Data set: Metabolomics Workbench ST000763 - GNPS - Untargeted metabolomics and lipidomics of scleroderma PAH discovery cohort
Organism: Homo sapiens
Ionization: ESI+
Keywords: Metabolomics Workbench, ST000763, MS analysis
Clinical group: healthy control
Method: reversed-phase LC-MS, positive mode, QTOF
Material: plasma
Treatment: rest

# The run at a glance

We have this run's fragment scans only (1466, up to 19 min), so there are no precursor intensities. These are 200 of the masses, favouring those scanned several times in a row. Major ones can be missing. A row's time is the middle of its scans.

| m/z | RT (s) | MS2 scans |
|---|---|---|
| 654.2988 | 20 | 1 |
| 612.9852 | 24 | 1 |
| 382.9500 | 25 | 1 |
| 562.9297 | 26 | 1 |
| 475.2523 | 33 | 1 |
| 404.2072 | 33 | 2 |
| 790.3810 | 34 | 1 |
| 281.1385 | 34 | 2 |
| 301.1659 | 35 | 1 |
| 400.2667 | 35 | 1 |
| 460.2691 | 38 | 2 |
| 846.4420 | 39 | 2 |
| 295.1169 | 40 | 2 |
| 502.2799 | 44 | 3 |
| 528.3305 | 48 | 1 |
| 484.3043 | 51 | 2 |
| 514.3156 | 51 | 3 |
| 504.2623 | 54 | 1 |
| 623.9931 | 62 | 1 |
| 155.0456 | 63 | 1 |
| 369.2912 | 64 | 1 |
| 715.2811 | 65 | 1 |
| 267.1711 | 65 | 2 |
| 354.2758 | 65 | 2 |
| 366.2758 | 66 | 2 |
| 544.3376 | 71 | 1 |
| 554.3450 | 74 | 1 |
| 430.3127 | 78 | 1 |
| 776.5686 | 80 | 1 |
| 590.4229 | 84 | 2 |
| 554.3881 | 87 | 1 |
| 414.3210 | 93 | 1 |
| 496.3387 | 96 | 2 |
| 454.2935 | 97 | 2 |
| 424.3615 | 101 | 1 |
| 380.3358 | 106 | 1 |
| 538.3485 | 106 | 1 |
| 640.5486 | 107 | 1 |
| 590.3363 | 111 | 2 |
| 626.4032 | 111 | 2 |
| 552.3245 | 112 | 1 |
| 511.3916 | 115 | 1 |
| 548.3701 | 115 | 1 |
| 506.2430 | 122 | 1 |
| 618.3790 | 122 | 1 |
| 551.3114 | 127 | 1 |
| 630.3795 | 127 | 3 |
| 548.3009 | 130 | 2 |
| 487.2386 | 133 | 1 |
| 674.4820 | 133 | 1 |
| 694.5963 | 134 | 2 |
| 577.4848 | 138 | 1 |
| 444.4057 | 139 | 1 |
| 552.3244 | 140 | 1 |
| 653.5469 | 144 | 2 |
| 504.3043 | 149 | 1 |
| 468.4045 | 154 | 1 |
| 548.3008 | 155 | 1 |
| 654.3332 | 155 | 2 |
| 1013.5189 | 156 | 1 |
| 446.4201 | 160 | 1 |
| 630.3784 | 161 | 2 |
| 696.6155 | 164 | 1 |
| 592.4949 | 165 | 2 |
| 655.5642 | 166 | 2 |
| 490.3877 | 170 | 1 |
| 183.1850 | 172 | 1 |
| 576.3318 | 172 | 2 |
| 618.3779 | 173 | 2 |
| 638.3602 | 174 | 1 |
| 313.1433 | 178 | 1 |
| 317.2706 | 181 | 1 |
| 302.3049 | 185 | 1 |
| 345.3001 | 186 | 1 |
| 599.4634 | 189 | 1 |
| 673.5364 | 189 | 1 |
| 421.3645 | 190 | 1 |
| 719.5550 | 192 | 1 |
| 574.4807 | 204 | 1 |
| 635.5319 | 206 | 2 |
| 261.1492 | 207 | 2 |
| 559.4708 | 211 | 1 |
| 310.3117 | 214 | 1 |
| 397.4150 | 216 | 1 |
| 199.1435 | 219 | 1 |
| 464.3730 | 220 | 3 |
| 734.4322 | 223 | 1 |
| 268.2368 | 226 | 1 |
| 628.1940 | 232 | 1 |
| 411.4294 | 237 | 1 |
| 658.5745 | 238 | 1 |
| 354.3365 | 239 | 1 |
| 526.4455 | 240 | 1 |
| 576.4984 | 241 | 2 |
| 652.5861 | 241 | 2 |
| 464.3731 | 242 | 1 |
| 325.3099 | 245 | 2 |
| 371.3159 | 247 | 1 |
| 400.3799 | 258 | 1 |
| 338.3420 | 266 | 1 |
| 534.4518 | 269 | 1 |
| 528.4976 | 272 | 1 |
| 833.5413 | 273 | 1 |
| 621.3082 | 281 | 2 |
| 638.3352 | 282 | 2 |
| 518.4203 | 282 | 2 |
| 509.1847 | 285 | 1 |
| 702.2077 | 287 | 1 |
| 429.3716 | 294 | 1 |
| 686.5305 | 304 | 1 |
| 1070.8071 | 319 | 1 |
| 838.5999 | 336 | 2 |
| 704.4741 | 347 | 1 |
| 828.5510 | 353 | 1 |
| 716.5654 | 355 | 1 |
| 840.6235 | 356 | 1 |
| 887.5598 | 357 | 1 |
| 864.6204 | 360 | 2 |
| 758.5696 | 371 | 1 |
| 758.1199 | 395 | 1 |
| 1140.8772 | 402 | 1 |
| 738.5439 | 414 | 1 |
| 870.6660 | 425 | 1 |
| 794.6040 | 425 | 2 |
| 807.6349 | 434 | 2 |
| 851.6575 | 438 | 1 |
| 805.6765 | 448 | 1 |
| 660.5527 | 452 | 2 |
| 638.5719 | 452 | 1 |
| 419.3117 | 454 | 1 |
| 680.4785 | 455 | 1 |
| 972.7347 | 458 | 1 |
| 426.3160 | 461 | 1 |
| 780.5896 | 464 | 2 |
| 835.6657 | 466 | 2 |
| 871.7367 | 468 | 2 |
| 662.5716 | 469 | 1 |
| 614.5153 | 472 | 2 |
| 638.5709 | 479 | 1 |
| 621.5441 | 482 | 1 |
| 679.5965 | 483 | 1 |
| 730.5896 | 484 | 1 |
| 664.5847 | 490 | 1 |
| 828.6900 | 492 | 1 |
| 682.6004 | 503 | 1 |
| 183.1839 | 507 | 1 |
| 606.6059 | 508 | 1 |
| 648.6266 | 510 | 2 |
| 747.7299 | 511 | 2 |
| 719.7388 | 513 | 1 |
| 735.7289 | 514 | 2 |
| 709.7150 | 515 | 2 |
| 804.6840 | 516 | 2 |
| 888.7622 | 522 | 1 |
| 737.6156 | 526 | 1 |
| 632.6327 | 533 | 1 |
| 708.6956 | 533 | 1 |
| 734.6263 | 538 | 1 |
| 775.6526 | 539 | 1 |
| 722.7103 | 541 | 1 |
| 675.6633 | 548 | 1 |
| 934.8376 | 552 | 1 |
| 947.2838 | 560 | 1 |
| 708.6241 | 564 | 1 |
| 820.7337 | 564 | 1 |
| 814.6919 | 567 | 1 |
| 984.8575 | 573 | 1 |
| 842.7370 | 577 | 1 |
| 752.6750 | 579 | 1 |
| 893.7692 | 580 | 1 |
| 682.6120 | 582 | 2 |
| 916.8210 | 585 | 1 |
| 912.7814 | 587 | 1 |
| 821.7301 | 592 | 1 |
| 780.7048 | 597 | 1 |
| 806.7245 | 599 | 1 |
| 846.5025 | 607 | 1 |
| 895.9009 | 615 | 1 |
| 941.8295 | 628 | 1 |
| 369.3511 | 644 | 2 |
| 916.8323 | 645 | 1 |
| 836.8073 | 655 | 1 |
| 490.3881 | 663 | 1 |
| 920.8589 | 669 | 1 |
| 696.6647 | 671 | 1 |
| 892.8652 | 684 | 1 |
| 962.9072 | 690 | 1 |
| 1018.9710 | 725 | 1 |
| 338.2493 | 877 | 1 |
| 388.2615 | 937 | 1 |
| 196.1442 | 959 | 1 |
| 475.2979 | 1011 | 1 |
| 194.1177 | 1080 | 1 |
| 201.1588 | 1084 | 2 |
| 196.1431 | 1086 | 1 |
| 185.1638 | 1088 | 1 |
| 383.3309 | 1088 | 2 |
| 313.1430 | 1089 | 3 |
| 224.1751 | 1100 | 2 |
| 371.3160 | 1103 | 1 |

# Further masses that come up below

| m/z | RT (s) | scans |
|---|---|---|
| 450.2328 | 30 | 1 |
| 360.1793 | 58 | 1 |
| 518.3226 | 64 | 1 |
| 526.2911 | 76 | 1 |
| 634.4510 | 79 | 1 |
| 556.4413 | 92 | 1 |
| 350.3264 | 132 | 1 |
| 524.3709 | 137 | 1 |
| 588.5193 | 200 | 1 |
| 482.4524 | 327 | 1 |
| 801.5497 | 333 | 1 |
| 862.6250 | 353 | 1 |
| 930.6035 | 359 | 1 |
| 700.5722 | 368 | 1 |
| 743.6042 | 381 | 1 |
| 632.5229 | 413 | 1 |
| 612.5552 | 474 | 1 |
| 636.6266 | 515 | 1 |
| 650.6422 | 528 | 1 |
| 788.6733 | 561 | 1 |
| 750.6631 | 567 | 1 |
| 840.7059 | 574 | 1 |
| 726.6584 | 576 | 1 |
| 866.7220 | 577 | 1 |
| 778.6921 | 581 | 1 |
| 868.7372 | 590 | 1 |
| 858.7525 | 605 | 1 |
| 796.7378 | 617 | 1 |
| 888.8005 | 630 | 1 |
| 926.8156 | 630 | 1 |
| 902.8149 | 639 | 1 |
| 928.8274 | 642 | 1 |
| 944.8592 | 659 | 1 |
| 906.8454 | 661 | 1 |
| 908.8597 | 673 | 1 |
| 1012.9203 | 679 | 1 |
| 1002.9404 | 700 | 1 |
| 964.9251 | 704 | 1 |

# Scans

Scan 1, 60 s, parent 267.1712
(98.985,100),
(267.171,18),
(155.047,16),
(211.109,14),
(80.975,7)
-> Tributyl phosphate, CCCCOP(=O)(OCCCC)OCCCC; C12H27O4P, [M+H]+. No standard was run. Estimated probability 0.92. Class: Organic phosphoric acids and derivatives.
Annotated peaks: m/z 98.985 H4O4P+; m/z 155.047 C4H12O4P+; m/z 211.109 C8H20O4P+ (piece *OP(=O)(OCCCC)OCCCC); m/z 267.171 C12H28O4P+ (precursor)
Possible structures for C12H27O4P [M+H]+ (probability): 92% Tributyl phosphate, CCCCOP(=O)(OCCCC)OCCCC; 8% something else

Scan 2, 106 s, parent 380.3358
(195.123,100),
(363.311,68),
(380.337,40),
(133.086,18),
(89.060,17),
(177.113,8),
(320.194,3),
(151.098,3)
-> Likely 3,6,9,12-Tetraoxatetracosan-1-ol, CCCCCCCCCCCCOCCOCCOCCOCCO or a close isomer (C20H42O5, [M+NH4]+). Estimated probability 0.79. Class: Organooxygen compounds.
Annotated peaks: m/z 195.123 C8H19O5+; m/z 363.311 C20H43O5+ (NH3 lost); m/z 380.337 C20H46NO5+ (precursor)

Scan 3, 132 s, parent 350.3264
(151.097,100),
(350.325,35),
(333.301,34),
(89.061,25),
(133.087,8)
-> Tentatively 2-[2-(2-tridecoxyethoxy)ethoxy]ethanol, CCCCCCCCCCCCCOCCOCCOCCO or a related isomer (C19H40O4, [M+NH4]+). Estimated probability 0.51. Class: Organooxygen compounds.
Annotated peaks: m/z 151.097 C6H15O4+; m/z 333.301 C19H41O4+ (NH3 lost); m/z 350.325 C19H44NO4+ (precursor)

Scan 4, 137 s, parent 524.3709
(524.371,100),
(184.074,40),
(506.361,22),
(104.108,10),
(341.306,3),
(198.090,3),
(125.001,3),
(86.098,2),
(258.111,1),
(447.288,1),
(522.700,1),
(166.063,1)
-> lysophosphatidylcholine; LPC 18:0; C26H54NO7P; [M+H]+.
Annotated peaks: m/z 125.001 C2H6O4P+; m/z 184.074 C5H15NO4P+; m/z 198.090 C6H17NO4P+; m/z 341.306 C21H41O3+; m/z 506.361 C26H53NO6P+ (H2O lost); m/z 524.371 C26H55NO7P+ (precursor)

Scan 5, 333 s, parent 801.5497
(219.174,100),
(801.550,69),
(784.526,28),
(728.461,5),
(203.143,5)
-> Tentatively Irganox 3114, CC(C)(C)c1cc(Cn2c(=O)n(Cc3cc(C(C)(C)C)c(O)c(C(C)(C)C)c3)c(=O)n(Cc3cc(C(C)(C)C)c(O)c(C(C)(C)C)c3)c2=O)cc(C(C)(C)C)c1O (C48H69N3O6, [M+NH4]+). Estimated probability 0.66. Class: Benzene and substituted derivatives.
Annotated peaks: m/z 203.143 C14H19O+; m/z 219.174 C15H23O+; m/z 728.461 C44H62N3O6+ (C4H11N lost); m/z 784.526 C48H70N3O6+ (NH3 lost); m/z 801.550 C48H73N4O6+ (precursor)
Possible structures for C48H69N3O6 [M+NH4]+ (probability): 66% Irganox 3114, CC(C)(C)c1cc(Cn2c(=O)n(Cc3cc(C(C)(C)C)c(O)c(C(C)(C)C)c3)c(=O)n(Cc3cc(C(C)(C)C)c(O)c(C(C)(C)C)c3)c2=O)cc(C(C)(C)C)c1O; 34% something else

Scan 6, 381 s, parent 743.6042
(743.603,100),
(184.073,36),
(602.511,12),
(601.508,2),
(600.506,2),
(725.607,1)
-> Fragments are those of a sphingomyelin. Mass fits SM 37:2;O2, C42H83N2O6P, as [M+H]+.
Annotated peaks: m/z 184.073 C5H15NO4P+; m/z 743.603 C42H84N2O6P+ (precursor)

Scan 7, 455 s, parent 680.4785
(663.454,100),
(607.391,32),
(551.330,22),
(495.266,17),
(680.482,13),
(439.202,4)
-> [M+NH4]+ of C42H63O4P, probably Tris(2,4-di-tert-butylphenyl)phosphate, CC(C)(C)c1ccc(OP(=O)(Oc2ccc(C(C)(C)C)cc2C(C)(C)C)Oc2ccc(C(C)(C)C)cc2C(C)(C)C)c(C(C)(C)C)c1. Estimated probability 0.73. Class: Organic phosphoric acids and derivatives.
Annotated peaks: m/z 439.202 C26H32O4P+; m/z 495.266 C30H40O4P+; m/z 551.330 C34H48O4P+; m/z 607.391 C38H56O4P+ (C4H11N lost); m/z 663.454 C42H64O4P+ (NH3 lost); m/z 680.482 C42H67NO4P+ (precursor)
Possible structures for C42H63O4P [M+NH4]+ (probability): 73% Tris(2,4-di-tert-butylphenyl)phosphate, CC(C)(C)c1ccc(OP(=O)(Oc2ccc(C(C)(C)C)cc2C(C)(C)C)Oc2ccc(C(C)(C)C)cc2C(C)(C)C)c(C(C)(C)C)c1; 4% tris(3,5-ditert-butylphenyl) phosphate, CC(C)(C)c1cc(OP(=O)(Oc2cc(C(C)(C)C)cc(C(C)(C)C)c2)Oc2cc(C(C)(C)C)cc(C(C)(C)C)c2)cc(C(C)(C)C)c1; 23% something else

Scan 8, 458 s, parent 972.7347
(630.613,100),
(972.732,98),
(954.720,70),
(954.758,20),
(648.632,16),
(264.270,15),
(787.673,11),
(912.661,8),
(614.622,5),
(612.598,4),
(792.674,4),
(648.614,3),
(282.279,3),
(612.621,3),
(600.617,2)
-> C54H101NO13, [M+H]+: Hex2Cer 18:1;O2/24:1 or an isomer (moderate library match). (dihexosylceramide).
Annotated peaks: m/z 264.270 C18H34N+; m/z 282.279 C18H36NO+; m/z 614.622 C42H80NO+; m/z 648.632 C42H82NO3+; m/z 792.674 C48H90NO7+; m/z 954.720 C54H100NO12+ (H2O lost); m/z 972.732 C54H102NO13+ (precursor)

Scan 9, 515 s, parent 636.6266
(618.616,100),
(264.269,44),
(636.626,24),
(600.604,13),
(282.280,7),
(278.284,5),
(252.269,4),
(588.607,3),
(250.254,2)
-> [M+H]+ of Cer 18:1;O2/23:0, C41H81NO3 (rule-based lipid annotation).
Annotated peaks: m/z 252.269 C17H34N+; m/z 264.269 C18H34N+; m/z 278.284 C19H36N+; m/z 282.280 C18H36NO+; m/z 618.616 C41H80NO2+ (H2O lost); m/z 636.626 C41H82NO3+ (precursor)

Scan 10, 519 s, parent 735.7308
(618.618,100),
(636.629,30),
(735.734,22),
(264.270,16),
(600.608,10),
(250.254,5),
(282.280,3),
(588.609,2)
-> A weak lead: Cer 47:2;O2, C47H91NO3, [M+NH4]+. Estimated probability 0.69.
Annotated peaks: m/z 250.254 C17H32N+; m/z 264.270 C18H34N+; m/z 618.618 C41H80NO2+; m/z 636.629 C41H82NO3+ (C6H13N lost); m/z 735.734 C47H95N2O3+ (precursor)

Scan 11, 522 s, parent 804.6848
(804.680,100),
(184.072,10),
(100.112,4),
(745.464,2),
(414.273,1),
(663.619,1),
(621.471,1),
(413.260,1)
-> Lipid: PC O-38:0 (C46H94NO7P, [M+H]+).
Annotated peaks: m/z 100.112 C6H14N+; m/z 804.680 C46H95NO7P+ (precursor)

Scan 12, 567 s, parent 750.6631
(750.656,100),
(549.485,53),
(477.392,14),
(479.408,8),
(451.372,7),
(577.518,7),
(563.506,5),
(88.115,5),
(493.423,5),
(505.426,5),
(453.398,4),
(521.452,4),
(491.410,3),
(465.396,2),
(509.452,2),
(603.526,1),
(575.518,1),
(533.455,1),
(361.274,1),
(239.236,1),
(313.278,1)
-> Level 3: TG 43:2 | C46H84O6 | [M+NH4]+.
Annotated peaks: m/z 477.392 C30H53O4+; m/z 479.408 C30H55O4+; m/z 491.410 C31H55O4+; m/z 493.423 C31H57O4+; m/z 505.426 C32H57O4+; m/z 563.506 C36H67O4+; m/z 577.518 C37H69O4+; m/z 750.656 C46H88NO6+ (precursor)

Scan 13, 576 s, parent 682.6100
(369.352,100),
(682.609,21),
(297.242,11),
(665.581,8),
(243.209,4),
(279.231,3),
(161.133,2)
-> [M+NH4]+ of CE 18:2;O, C45H76O3. Estimated probability 0.98.
Annotated peaks: m/z 297.242 C18H33O3+; m/z 369.352 C27H45+; m/z 682.609 C45H80NO3+ (precursor)

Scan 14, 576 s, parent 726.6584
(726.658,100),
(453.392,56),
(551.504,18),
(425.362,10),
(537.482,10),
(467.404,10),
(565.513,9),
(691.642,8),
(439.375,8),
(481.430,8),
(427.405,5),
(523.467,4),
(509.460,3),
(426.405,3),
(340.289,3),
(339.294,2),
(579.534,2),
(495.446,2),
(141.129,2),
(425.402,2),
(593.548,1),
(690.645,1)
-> Level 3: TG 41:0 | C44H84O6 | [M+NH4]+. Sum composition; the individual chains are not resolved.
Annotated peaks: m/z 425.362 C26H49O4+; m/z 453.392 C28H53O4+; m/z 509.460 C32H61O4+; m/z 551.504 C35H67O4+; m/z 726.658 C44H88NO6+ (precursor)

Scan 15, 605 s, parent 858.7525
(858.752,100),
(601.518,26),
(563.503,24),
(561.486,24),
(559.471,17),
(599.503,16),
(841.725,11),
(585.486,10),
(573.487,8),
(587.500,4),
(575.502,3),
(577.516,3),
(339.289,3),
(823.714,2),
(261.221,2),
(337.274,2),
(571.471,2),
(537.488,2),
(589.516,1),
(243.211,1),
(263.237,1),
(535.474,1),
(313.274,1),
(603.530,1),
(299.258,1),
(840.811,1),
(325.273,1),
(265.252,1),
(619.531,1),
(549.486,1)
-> Level 3: TG 51:4 | C54H96O6 | [M+NH4]+. Only the total of carbons and double bonds is known.
Annotated peaks: m/z 261.221 C18H29O+; m/z 337.274 C21H37O3+; m/z 339.289 C21H39O3+; m/z 537.488 C34H65O4+; m/z 559.471 C36H63O4+; m/z 561.486 C36H65O4+; m/z 563.503 C36H67O4+; m/z 571.471 C37H63O4+; m/z 573.487 C37H65O4+; m/z 575.502 C37H67O4+; m/z 577.516 C37H69O4+; m/z 585.486 C38H65O4+; m/z 589.516 C38H69O4+; m/z 599.503 C39H67O4+; m/z 601.518 C39H69O4+; m/z 823.714 C54H95O5+ (H2O + NH3 lost); m/z 841.725 C54H97O6+ (NH3 lost); m/z 858.752 C54H100NO6+ (precursor)

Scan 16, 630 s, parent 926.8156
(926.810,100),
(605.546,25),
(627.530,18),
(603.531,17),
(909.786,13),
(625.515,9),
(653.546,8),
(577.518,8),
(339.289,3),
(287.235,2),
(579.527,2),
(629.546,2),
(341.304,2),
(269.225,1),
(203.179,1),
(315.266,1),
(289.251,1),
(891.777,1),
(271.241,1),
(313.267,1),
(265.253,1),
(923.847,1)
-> [M+NH4]+ of TG 56:5, C59H104O6 (rule-based lipid annotation). Only the total of carbons and double bonds is known.
Annotated peaks: m/z 203.179 C15H23+; m/z 269.225 C20H29+; m/z 339.289 C21H39O3+; m/z 341.304 C21H41O3+; m/z 577.518 C37H69O4+; m/z 909.786 C59H105O6+ (NH3 lost); m/z 926.810 C59H108NO6+ (precursor)

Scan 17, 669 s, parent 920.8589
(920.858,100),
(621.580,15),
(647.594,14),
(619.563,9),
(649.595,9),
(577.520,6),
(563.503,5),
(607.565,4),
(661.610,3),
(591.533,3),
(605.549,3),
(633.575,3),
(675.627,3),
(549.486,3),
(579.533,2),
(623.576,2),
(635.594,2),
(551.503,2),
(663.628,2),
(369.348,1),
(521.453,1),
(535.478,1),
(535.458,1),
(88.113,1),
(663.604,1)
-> Lipid: TG 55:1 (C58H110O6, [M+NH4]+).
Annotated peaks: m/z 549.486 C35H65O4+; m/z 551.503 C35H67O4+; m/z 563.503 C36H67O4+; m/z 577.520 C37H69O4+; m/z 579.533 C37H71O4+; m/z 591.533 C38H71O4+; m/z 605.549 C39H73O4+; m/z 607.565 C39H75O4+; m/z 619.563 C40H75O4+; m/z 621.580 C40H77O4+; m/z 647.594 C42H79O4+; m/z 661.610 C43H81O4+; m/z 663.628 C43H83O4+; m/z 675.627 C44H83O4+; m/z 920.858 C58H114NO6+ (precursor)

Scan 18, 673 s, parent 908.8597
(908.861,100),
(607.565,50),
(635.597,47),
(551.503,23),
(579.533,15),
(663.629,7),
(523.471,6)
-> triacylglycerol; TG 54:0; C57H110O6; [M+NH4]+.
Annotated peaks: m/z 523.471 C33H63O4+; m/z 551.503 C35H67O4+; m/z 579.533 C37H71O4+; m/z 607.565 C39H75O4+; m/z 635.597 C41H79O4+; m/z 663.629 C43H83O4+; m/z 908.861 C57H114NO6+ (precursor)

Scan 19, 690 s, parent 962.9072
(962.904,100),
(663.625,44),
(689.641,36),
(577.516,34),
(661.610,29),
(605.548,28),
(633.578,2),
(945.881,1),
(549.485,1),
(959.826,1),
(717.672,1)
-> Lipid: TG 58:1 (C61H116O6, [M+NH4]+).
Annotated peaks: m/z 577.516 C37H69O4+; m/z 605.548 C39H73O4+; m/z 661.610 C43H81O4+; m/z 689.641 C45H85O4+; m/z 962.904 C61H120NO6+ (precursor)

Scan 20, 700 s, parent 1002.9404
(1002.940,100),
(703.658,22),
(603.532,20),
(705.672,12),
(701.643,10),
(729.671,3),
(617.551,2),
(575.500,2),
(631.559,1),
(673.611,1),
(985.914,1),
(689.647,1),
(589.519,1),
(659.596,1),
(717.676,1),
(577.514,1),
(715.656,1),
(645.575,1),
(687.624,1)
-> [M+NH4]+ of TG 61:2, C64H120O6 (rule-based lipid annotation).
Annotated peaks: m/z 589.519 C38H69O4+; m/z 603.532 C39H71O4+; m/z 617.551 C40H73O4+; m/z 659.596 C43H79O4+; m/z 673.611 C44H81O4+; m/z 689.647 C45H85O4+; m/z 701.643 C46H85O4+; m/z 703.658 C46H87O4+; m/z 705.672 C46H89O4+; m/z 985.914 C64H121O6+ (NH3 lost); m/z 1002.940 C64H124NO6+ (precursor)

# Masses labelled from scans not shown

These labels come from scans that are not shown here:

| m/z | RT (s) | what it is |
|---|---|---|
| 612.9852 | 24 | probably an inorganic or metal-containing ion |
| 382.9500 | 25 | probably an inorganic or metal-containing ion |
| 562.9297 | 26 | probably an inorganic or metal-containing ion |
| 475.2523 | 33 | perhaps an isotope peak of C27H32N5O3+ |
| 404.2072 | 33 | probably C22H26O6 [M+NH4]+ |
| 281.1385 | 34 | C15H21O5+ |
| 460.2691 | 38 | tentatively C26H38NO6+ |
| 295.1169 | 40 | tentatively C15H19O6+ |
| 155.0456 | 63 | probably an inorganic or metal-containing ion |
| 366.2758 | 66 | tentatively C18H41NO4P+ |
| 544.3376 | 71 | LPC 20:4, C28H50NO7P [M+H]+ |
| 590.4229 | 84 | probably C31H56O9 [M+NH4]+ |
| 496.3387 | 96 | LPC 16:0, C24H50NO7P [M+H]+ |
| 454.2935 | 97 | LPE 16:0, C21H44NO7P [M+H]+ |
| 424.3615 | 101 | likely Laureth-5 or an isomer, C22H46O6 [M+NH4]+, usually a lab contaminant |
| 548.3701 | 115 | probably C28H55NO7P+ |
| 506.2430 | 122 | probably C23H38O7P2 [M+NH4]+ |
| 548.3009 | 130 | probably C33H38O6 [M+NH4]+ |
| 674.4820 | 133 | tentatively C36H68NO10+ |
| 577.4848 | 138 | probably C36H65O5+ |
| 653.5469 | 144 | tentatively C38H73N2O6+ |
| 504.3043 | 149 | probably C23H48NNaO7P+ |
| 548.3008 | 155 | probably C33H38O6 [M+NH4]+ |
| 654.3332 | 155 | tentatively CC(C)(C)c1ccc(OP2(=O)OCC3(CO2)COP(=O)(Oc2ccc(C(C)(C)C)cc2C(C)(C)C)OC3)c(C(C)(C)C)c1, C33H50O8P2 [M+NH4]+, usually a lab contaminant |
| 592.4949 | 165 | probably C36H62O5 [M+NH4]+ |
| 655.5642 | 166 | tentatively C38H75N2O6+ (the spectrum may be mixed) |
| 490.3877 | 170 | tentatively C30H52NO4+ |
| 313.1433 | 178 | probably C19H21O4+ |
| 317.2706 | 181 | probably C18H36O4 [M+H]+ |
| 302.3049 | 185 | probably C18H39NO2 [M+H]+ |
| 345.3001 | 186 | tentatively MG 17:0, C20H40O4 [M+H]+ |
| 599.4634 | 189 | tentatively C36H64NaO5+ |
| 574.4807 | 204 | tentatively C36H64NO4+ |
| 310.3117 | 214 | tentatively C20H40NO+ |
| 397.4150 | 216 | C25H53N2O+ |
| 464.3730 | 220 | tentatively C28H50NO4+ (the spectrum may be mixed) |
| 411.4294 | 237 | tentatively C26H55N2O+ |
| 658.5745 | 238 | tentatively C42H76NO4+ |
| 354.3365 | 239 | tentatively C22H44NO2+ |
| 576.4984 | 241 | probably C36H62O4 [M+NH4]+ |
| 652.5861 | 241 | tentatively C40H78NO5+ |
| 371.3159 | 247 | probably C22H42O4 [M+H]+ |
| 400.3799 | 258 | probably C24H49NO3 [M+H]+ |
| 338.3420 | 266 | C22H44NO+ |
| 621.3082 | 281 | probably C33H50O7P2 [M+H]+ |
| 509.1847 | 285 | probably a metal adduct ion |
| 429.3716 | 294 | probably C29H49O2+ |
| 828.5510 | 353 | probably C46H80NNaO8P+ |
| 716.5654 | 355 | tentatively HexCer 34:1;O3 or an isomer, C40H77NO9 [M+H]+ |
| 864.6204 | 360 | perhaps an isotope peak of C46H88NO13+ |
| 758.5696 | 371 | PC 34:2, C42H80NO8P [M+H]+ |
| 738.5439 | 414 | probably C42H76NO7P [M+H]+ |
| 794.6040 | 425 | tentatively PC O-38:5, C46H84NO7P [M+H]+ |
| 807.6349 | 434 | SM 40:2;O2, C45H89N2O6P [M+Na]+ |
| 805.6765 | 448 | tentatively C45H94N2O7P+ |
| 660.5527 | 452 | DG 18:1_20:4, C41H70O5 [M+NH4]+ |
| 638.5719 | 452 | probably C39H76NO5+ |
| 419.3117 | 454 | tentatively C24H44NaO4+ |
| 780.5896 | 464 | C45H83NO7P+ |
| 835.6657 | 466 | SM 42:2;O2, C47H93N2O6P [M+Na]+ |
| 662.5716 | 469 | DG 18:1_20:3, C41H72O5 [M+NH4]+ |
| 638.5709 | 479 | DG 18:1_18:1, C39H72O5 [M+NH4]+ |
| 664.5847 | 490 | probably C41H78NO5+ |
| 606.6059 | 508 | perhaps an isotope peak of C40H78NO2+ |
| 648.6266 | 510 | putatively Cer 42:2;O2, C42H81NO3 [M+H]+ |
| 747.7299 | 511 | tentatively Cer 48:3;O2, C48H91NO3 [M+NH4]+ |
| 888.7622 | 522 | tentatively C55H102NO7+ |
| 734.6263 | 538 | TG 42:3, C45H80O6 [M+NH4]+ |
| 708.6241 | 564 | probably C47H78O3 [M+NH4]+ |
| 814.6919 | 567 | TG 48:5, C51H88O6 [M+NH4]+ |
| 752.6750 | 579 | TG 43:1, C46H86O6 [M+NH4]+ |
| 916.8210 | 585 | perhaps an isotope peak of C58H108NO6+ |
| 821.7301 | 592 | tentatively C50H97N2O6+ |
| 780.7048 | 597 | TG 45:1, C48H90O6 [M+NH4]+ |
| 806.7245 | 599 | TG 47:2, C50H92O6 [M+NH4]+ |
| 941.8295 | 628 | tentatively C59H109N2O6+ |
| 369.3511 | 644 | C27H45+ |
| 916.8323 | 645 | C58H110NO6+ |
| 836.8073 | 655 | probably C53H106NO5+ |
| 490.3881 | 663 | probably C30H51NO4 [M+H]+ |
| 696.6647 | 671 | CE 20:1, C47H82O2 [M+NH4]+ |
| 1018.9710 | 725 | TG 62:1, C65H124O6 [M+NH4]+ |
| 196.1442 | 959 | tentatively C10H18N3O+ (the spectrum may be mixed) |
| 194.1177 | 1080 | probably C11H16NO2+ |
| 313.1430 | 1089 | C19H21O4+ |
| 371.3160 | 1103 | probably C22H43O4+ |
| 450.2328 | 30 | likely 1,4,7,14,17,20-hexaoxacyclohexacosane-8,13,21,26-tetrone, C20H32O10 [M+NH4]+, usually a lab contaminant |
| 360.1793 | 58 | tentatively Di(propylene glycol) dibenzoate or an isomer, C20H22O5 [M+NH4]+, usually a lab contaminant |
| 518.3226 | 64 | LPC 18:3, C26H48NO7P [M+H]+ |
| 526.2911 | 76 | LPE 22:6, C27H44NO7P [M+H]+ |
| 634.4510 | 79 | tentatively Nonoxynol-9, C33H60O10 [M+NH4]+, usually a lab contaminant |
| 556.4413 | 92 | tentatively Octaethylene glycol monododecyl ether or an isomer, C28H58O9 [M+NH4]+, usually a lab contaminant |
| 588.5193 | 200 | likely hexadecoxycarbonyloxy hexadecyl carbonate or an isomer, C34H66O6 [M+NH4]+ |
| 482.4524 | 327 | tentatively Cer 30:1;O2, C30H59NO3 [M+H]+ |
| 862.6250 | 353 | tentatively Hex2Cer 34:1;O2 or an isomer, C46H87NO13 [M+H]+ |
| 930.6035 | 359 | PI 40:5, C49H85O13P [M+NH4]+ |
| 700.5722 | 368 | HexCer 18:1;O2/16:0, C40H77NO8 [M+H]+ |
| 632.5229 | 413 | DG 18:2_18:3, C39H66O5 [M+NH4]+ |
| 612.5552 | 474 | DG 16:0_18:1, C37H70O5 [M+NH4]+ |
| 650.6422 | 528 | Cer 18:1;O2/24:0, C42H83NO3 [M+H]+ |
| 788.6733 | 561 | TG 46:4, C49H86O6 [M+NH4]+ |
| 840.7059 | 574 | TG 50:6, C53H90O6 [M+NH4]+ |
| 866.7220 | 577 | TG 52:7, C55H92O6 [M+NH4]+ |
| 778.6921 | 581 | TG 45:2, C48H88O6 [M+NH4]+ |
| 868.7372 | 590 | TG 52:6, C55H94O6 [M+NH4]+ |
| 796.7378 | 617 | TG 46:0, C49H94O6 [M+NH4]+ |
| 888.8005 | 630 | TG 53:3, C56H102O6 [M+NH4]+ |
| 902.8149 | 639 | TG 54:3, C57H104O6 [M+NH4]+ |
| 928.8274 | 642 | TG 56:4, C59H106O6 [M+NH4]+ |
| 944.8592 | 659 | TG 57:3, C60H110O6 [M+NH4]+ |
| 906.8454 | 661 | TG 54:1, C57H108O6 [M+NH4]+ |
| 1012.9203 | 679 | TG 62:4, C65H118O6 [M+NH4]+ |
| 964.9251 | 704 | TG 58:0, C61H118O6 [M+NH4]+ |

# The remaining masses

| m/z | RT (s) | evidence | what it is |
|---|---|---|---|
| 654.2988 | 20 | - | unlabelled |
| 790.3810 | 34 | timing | probably [2M+NH4]+ of the molecule that gives 404.2072 (C22H26O6) |
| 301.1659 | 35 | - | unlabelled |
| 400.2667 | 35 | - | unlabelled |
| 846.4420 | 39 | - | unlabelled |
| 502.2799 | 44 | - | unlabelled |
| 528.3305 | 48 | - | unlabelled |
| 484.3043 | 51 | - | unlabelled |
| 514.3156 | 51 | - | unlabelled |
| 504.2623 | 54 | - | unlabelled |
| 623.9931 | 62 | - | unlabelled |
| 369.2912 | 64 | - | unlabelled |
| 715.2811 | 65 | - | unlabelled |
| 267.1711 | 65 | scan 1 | Tributyl phosphate, C12H27O4P [M+H]+, usually a lab contaminant |
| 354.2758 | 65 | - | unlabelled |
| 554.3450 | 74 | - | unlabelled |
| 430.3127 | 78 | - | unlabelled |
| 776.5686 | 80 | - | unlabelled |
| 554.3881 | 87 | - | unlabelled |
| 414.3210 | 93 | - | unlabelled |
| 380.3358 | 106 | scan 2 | likely 3,6,9,12-Tetraoxatetracosan-1-ol or an isomer, C20H42O5 [M+NH4]+, usually a lab contaminant |
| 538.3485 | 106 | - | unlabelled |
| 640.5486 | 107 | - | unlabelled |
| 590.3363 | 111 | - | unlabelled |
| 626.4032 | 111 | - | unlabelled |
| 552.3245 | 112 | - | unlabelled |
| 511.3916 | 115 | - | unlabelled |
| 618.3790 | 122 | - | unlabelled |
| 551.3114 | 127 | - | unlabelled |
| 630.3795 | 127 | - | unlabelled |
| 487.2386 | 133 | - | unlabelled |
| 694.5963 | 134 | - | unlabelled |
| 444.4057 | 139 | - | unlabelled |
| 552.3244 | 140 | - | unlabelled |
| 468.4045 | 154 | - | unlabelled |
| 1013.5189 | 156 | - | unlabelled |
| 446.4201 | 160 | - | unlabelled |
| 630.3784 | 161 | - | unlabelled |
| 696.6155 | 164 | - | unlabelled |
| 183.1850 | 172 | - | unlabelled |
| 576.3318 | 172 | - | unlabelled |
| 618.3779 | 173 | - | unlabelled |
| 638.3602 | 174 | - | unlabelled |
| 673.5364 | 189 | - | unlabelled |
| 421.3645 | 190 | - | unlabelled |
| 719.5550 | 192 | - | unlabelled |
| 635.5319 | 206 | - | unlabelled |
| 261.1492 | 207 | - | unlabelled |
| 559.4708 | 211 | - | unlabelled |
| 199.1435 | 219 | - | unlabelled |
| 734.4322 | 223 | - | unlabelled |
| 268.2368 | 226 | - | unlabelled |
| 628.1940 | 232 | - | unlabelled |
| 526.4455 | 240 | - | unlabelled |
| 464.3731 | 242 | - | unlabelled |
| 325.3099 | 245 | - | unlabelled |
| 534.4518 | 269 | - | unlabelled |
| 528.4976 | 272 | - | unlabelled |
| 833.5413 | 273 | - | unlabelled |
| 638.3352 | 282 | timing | probably [M+NH4]+ of the molecule that gives 621.3082 (C33H50O7P2) |
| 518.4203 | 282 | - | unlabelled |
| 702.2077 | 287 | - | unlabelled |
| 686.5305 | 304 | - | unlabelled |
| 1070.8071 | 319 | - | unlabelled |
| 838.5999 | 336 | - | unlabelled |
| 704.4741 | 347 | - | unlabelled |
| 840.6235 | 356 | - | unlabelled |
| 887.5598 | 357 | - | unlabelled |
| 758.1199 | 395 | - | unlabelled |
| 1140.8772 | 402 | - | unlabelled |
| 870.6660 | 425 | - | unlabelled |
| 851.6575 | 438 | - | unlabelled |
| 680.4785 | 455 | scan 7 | likely Tris(2,4-di-tert-butylphenyl)phosphate, C42H63O4P [M+NH4]+, usually a lab contaminant |
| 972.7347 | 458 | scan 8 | tentatively Hex2Cer 18:1;O2/24:1 or an isomer, C54H101NO13 [M+H]+ |
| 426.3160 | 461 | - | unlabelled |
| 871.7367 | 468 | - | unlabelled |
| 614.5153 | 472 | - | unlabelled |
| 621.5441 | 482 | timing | probably [M+H]+ of the molecule that gives 638.5709 (DG 18:1_18:1) |
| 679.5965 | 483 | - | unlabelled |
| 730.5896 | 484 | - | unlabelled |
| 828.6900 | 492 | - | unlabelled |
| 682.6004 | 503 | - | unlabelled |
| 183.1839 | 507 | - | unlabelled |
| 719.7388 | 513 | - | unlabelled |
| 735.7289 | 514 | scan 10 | tentatively Cer 47:2;O2, C47H91NO3 [M+NH4]+ |
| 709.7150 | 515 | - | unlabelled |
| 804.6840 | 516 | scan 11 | PC O-38:0, C46H94NO7P [M+H]+ |
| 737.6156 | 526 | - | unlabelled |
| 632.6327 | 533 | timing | probably [M+H-H2O]+ of the molecule that gives 650.6422 (Cer 18:1;O2/24:0) |
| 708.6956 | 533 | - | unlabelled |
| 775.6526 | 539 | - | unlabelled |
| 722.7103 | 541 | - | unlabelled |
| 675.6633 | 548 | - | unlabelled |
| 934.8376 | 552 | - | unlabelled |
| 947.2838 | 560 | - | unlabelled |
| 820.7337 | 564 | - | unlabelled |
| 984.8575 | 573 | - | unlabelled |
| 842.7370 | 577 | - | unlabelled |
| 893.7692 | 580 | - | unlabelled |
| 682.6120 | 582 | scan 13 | CE 18:2;O, C45H76O3 [M+NH4]+ |
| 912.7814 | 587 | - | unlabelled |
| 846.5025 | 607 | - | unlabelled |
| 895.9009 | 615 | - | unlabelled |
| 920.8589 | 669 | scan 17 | TG 55:1, C58H110O6 [M+NH4]+ |
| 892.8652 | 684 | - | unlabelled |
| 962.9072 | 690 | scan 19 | TG 58:1, C61H116O6 [M+NH4]+ |
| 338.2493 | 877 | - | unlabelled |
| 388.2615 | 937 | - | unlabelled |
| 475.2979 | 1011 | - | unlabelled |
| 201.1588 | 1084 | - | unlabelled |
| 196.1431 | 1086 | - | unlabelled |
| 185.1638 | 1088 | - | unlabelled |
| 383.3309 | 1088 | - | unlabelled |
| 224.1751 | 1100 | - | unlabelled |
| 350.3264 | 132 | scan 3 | tentatively 2-[2-(2-tridecoxyethoxy)ethoxy]ethanol or an isomer, C19H40O4 [M+NH4]+, usually a lab contaminant |
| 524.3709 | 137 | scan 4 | LPC 18:0, C26H54NO7P [M+H]+ |
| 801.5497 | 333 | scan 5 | tentatively Irganox 3114, C48H69N3O6 [M+NH4]+, usually a lab contaminant |
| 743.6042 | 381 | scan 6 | SM 37:2;O2, C42H83N2O6P [M+H]+ |
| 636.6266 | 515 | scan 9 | Cer 18:1;O2/23:0, C41H81NO3 [M+H]+ |
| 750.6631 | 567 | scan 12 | TG 43:2, C46H84O6 [M+NH4]+ |
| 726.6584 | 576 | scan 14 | TG 41:0, C44H84O6 [M+NH4]+ |
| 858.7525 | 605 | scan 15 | TG 51:4, C54H96O6 [M+NH4]+ |
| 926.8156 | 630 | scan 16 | TG 56:5, C59H104O6 [M+NH4]+ |
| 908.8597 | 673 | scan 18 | TG 54:0, C57H110O6 [M+NH4]+ |
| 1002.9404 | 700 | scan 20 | TG 61:2, C64H120O6 [M+NH4]+ |

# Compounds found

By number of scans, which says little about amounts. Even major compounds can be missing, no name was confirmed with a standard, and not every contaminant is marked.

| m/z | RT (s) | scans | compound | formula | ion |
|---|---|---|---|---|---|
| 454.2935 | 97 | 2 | LPE 16:0 | C21H44NO7P | [M+H]+ |
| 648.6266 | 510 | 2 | putatively Cer 42:2;O2 | C42H81NO3 | [M+H]+ |
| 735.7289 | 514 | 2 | tentatively Cer 47:2;O2 | C47H91NO3 | [M+NH4]+ |
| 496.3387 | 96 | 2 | LPC 16:0 | C24H50NO7P | [M+H]+ |
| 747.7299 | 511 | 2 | tentatively Cer 48:3;O2 | C48H91NO3 | [M+NH4]+ |
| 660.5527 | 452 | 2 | DG 18:1_20:4 | C41H70O5 | [M+NH4]+ |
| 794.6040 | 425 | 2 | tentatively PC O-38:5 | C46H84NO7P | [M+H]+ |
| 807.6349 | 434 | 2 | SM 40:2;O2 | C45H89N2O6P | [M+Na]+ |
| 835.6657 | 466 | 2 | SM 42:2;O2 | C47H93N2O6P | [M+Na]+ |
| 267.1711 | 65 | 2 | Tributyl phosphate, usually a lab contaminant | C12H27O4P | [M+H]+ |
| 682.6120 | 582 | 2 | CE 18:2;O | C45H76O3 | [M+NH4]+ |
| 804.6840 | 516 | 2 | PC O-38:0 | C46H94NO7P | [M+H]+ |
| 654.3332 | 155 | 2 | tentatively CC(C)(C)c1ccc(OP2(=O)OCC3(CO2)COP(=O)(Oc2ccc(C(C)(C)C)cc2C(C)(C)C)OC3)c(C(C)(C)C)c1, usually a lab contaminant | C33H50O8P2 | [M+NH4]+ |
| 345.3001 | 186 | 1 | tentatively MG 17:0 | C20H40O4 | [M+H]+ |
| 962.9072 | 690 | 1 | TG 58:1 | C61H116O6 | [M+NH4]+ |
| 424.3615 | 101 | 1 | likely Laureth-5 or an isomer, usually a lab contaminant | C22H46O6 | [M+NH4]+ |
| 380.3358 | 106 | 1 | likely 3,6,9,12-Tetraoxatetracosan-1-ol or an isomer, usually a lab contaminant | C20H42O5 | [M+NH4]+ |
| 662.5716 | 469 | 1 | DG 18:1_20:3 | C41H72O5 | [M+NH4]+ |
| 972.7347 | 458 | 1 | tentatively Hex2Cer 18:1;O2/24:1 or an isomer | C54H101NO13 | [M+H]+ |
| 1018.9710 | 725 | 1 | TG 62:1 | C65H124O6 | [M+NH4]+ |
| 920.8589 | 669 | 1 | TG 55:1 | C58H110O6 | [M+NH4]+ |
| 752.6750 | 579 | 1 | TG 43:1 | C46H86O6 | [M+NH4]+ |
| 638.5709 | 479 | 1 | DG 18:1_18:1 | C39H72O5 | [M+NH4]+ |
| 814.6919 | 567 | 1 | TG 48:5 | C51H88O6 | [M+NH4]+ |
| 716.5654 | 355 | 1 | tentatively HexCer 34:1;O3 or an isomer | C40H77NO9 | [M+H]+ |
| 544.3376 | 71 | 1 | LPC 20:4 | C28H50NO7P | [M+H]+ |
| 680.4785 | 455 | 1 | likely Tris(2,4-di-tert-butylphenyl)phosphate, usually a lab contaminant | C42H63O4P | [M+NH4]+ |
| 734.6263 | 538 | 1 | TG 42:3 | C45H80O6 | [M+NH4]+ |
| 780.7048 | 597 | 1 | TG 45:1 | C48H90O6 | [M+NH4]+ |
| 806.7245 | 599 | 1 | TG 47:2 | C50H92O6 | [M+NH4]+ |
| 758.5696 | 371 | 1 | PC 34:2 | C42H80NO8P | [M+H]+ |
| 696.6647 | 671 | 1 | CE 20:1 | C47H82O2 | [M+NH4]+ |
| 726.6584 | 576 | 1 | TG 41:0 | C44H84O6 | [M+NH4]+ |
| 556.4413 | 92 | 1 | tentatively Octaethylene glycol monododecyl ether or an isomer, usually a lab contaminant | C28H58O9 | [M+NH4]+ |
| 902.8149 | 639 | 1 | TG 54:3 | C57H104O6 | [M+NH4]+ |
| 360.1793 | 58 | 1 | tentatively Di(propylene glycol) dibenzoate or an isomer, usually a lab contaminant | C20H22O5 | [M+NH4]+ |
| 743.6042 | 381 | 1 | SM 37:2;O2 | C42H83N2O6P | [M+H]+ |
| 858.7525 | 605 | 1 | TG 51:4 | C54H96O6 | [M+NH4]+ |
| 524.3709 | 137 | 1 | LPC 18:0 | C26H54NO7P | [M+H]+ |
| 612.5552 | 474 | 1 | DG 16:0_18:1 | C37H70O5 | [M+NH4]+ |
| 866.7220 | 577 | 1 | TG 52:7 | C55H92O6 | [M+NH4]+ |
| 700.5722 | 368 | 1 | HexCer 18:1;O2/16:0 | C40H77NO8 | [M+H]+ |
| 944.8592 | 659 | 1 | TG 57:3 | C60H110O6 | [M+NH4]+ |
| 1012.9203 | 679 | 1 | TG 62:4 | C65H118O6 | [M+NH4]+ |
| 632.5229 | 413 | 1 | DG 18:2_18:3 | C39H66O5 | [M+NH4]+ |
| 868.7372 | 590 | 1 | TG 52:6 | C55H94O6 | [M+NH4]+ |
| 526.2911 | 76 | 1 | LPE 22:6 | C27H44NO7P | [M+H]+ |
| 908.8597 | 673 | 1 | TG 54:0 | C57H110O6 | [M+NH4]+ |
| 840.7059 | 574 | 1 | TG 50:6 | C53H90O6 | [M+NH4]+ |
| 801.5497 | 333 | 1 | tentatively Irganox 3114, usually a lab contaminant | C48H69N3O6 | [M+NH4]+ |
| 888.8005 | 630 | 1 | TG 53:3 | C56H102O6 | [M+NH4]+ |
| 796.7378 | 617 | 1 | TG 46:0 | C49H94O6 | [M+NH4]+ |
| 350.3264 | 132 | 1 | tentatively 2-[2-(2-tridecoxyethoxy)ethoxy]ethanol or an isomer, usually a lab contaminant | C19H40O4 | [M+NH4]+ |
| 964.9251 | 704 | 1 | TG 58:0 | C61H118O6 | [M+NH4]+ |
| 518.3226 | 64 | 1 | LPC 18:3 | C26H48NO7P | [M+H]+ |
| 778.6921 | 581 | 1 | TG 45:2 | C48H88O6 | [M+NH4]+ |
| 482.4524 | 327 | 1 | tentatively Cer 30:1;O2 | C30H59NO3 | [M+H]+ |
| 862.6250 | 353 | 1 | tentatively Hex2Cer 34:1;O2 or an isomer | C46H87NO13 | [M+H]+ |
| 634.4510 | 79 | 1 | tentatively Nonoxynol-9, usually a lab contaminant | C33H60O10 | [M+NH4]+ |
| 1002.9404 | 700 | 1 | TG 61:2 | C64H120O6 | [M+NH4]+ |
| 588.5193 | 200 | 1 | likely hexadecoxycarbonyloxy hexadecyl carbonate or an isomer | C34H66O6 | [M+NH4]+ |
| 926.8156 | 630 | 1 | TG 56:5 | C59H104O6 | [M+NH4]+ |
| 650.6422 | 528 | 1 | Cer 18:1;O2/24:0 | C42H83NO3 | [M+H]+ |
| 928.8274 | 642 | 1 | TG 56:4 | C59H106O6 | [M+NH4]+ |
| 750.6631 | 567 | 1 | TG 43:2 | C46H84O6 | [M+NH4]+ |
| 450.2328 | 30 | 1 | likely 1,4,7,14,17,20-hexaoxacyclohexacosane-8,13,21,26-tetrone, usually a lab contaminant | C20H32O10 | [M+NH4]+ |
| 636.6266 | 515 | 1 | Cer 18:1;O2/23:0 | C41H81NO3 | [M+H]+ |
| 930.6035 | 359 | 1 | PI 40:5 | C49H85O13P | [M+NH4]+ |
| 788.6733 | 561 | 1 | TG 46:4 | C49H86O6 | [M+NH4]+ |
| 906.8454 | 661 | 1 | TG 54:1 | C57H108O6 | [M+NH4]+ |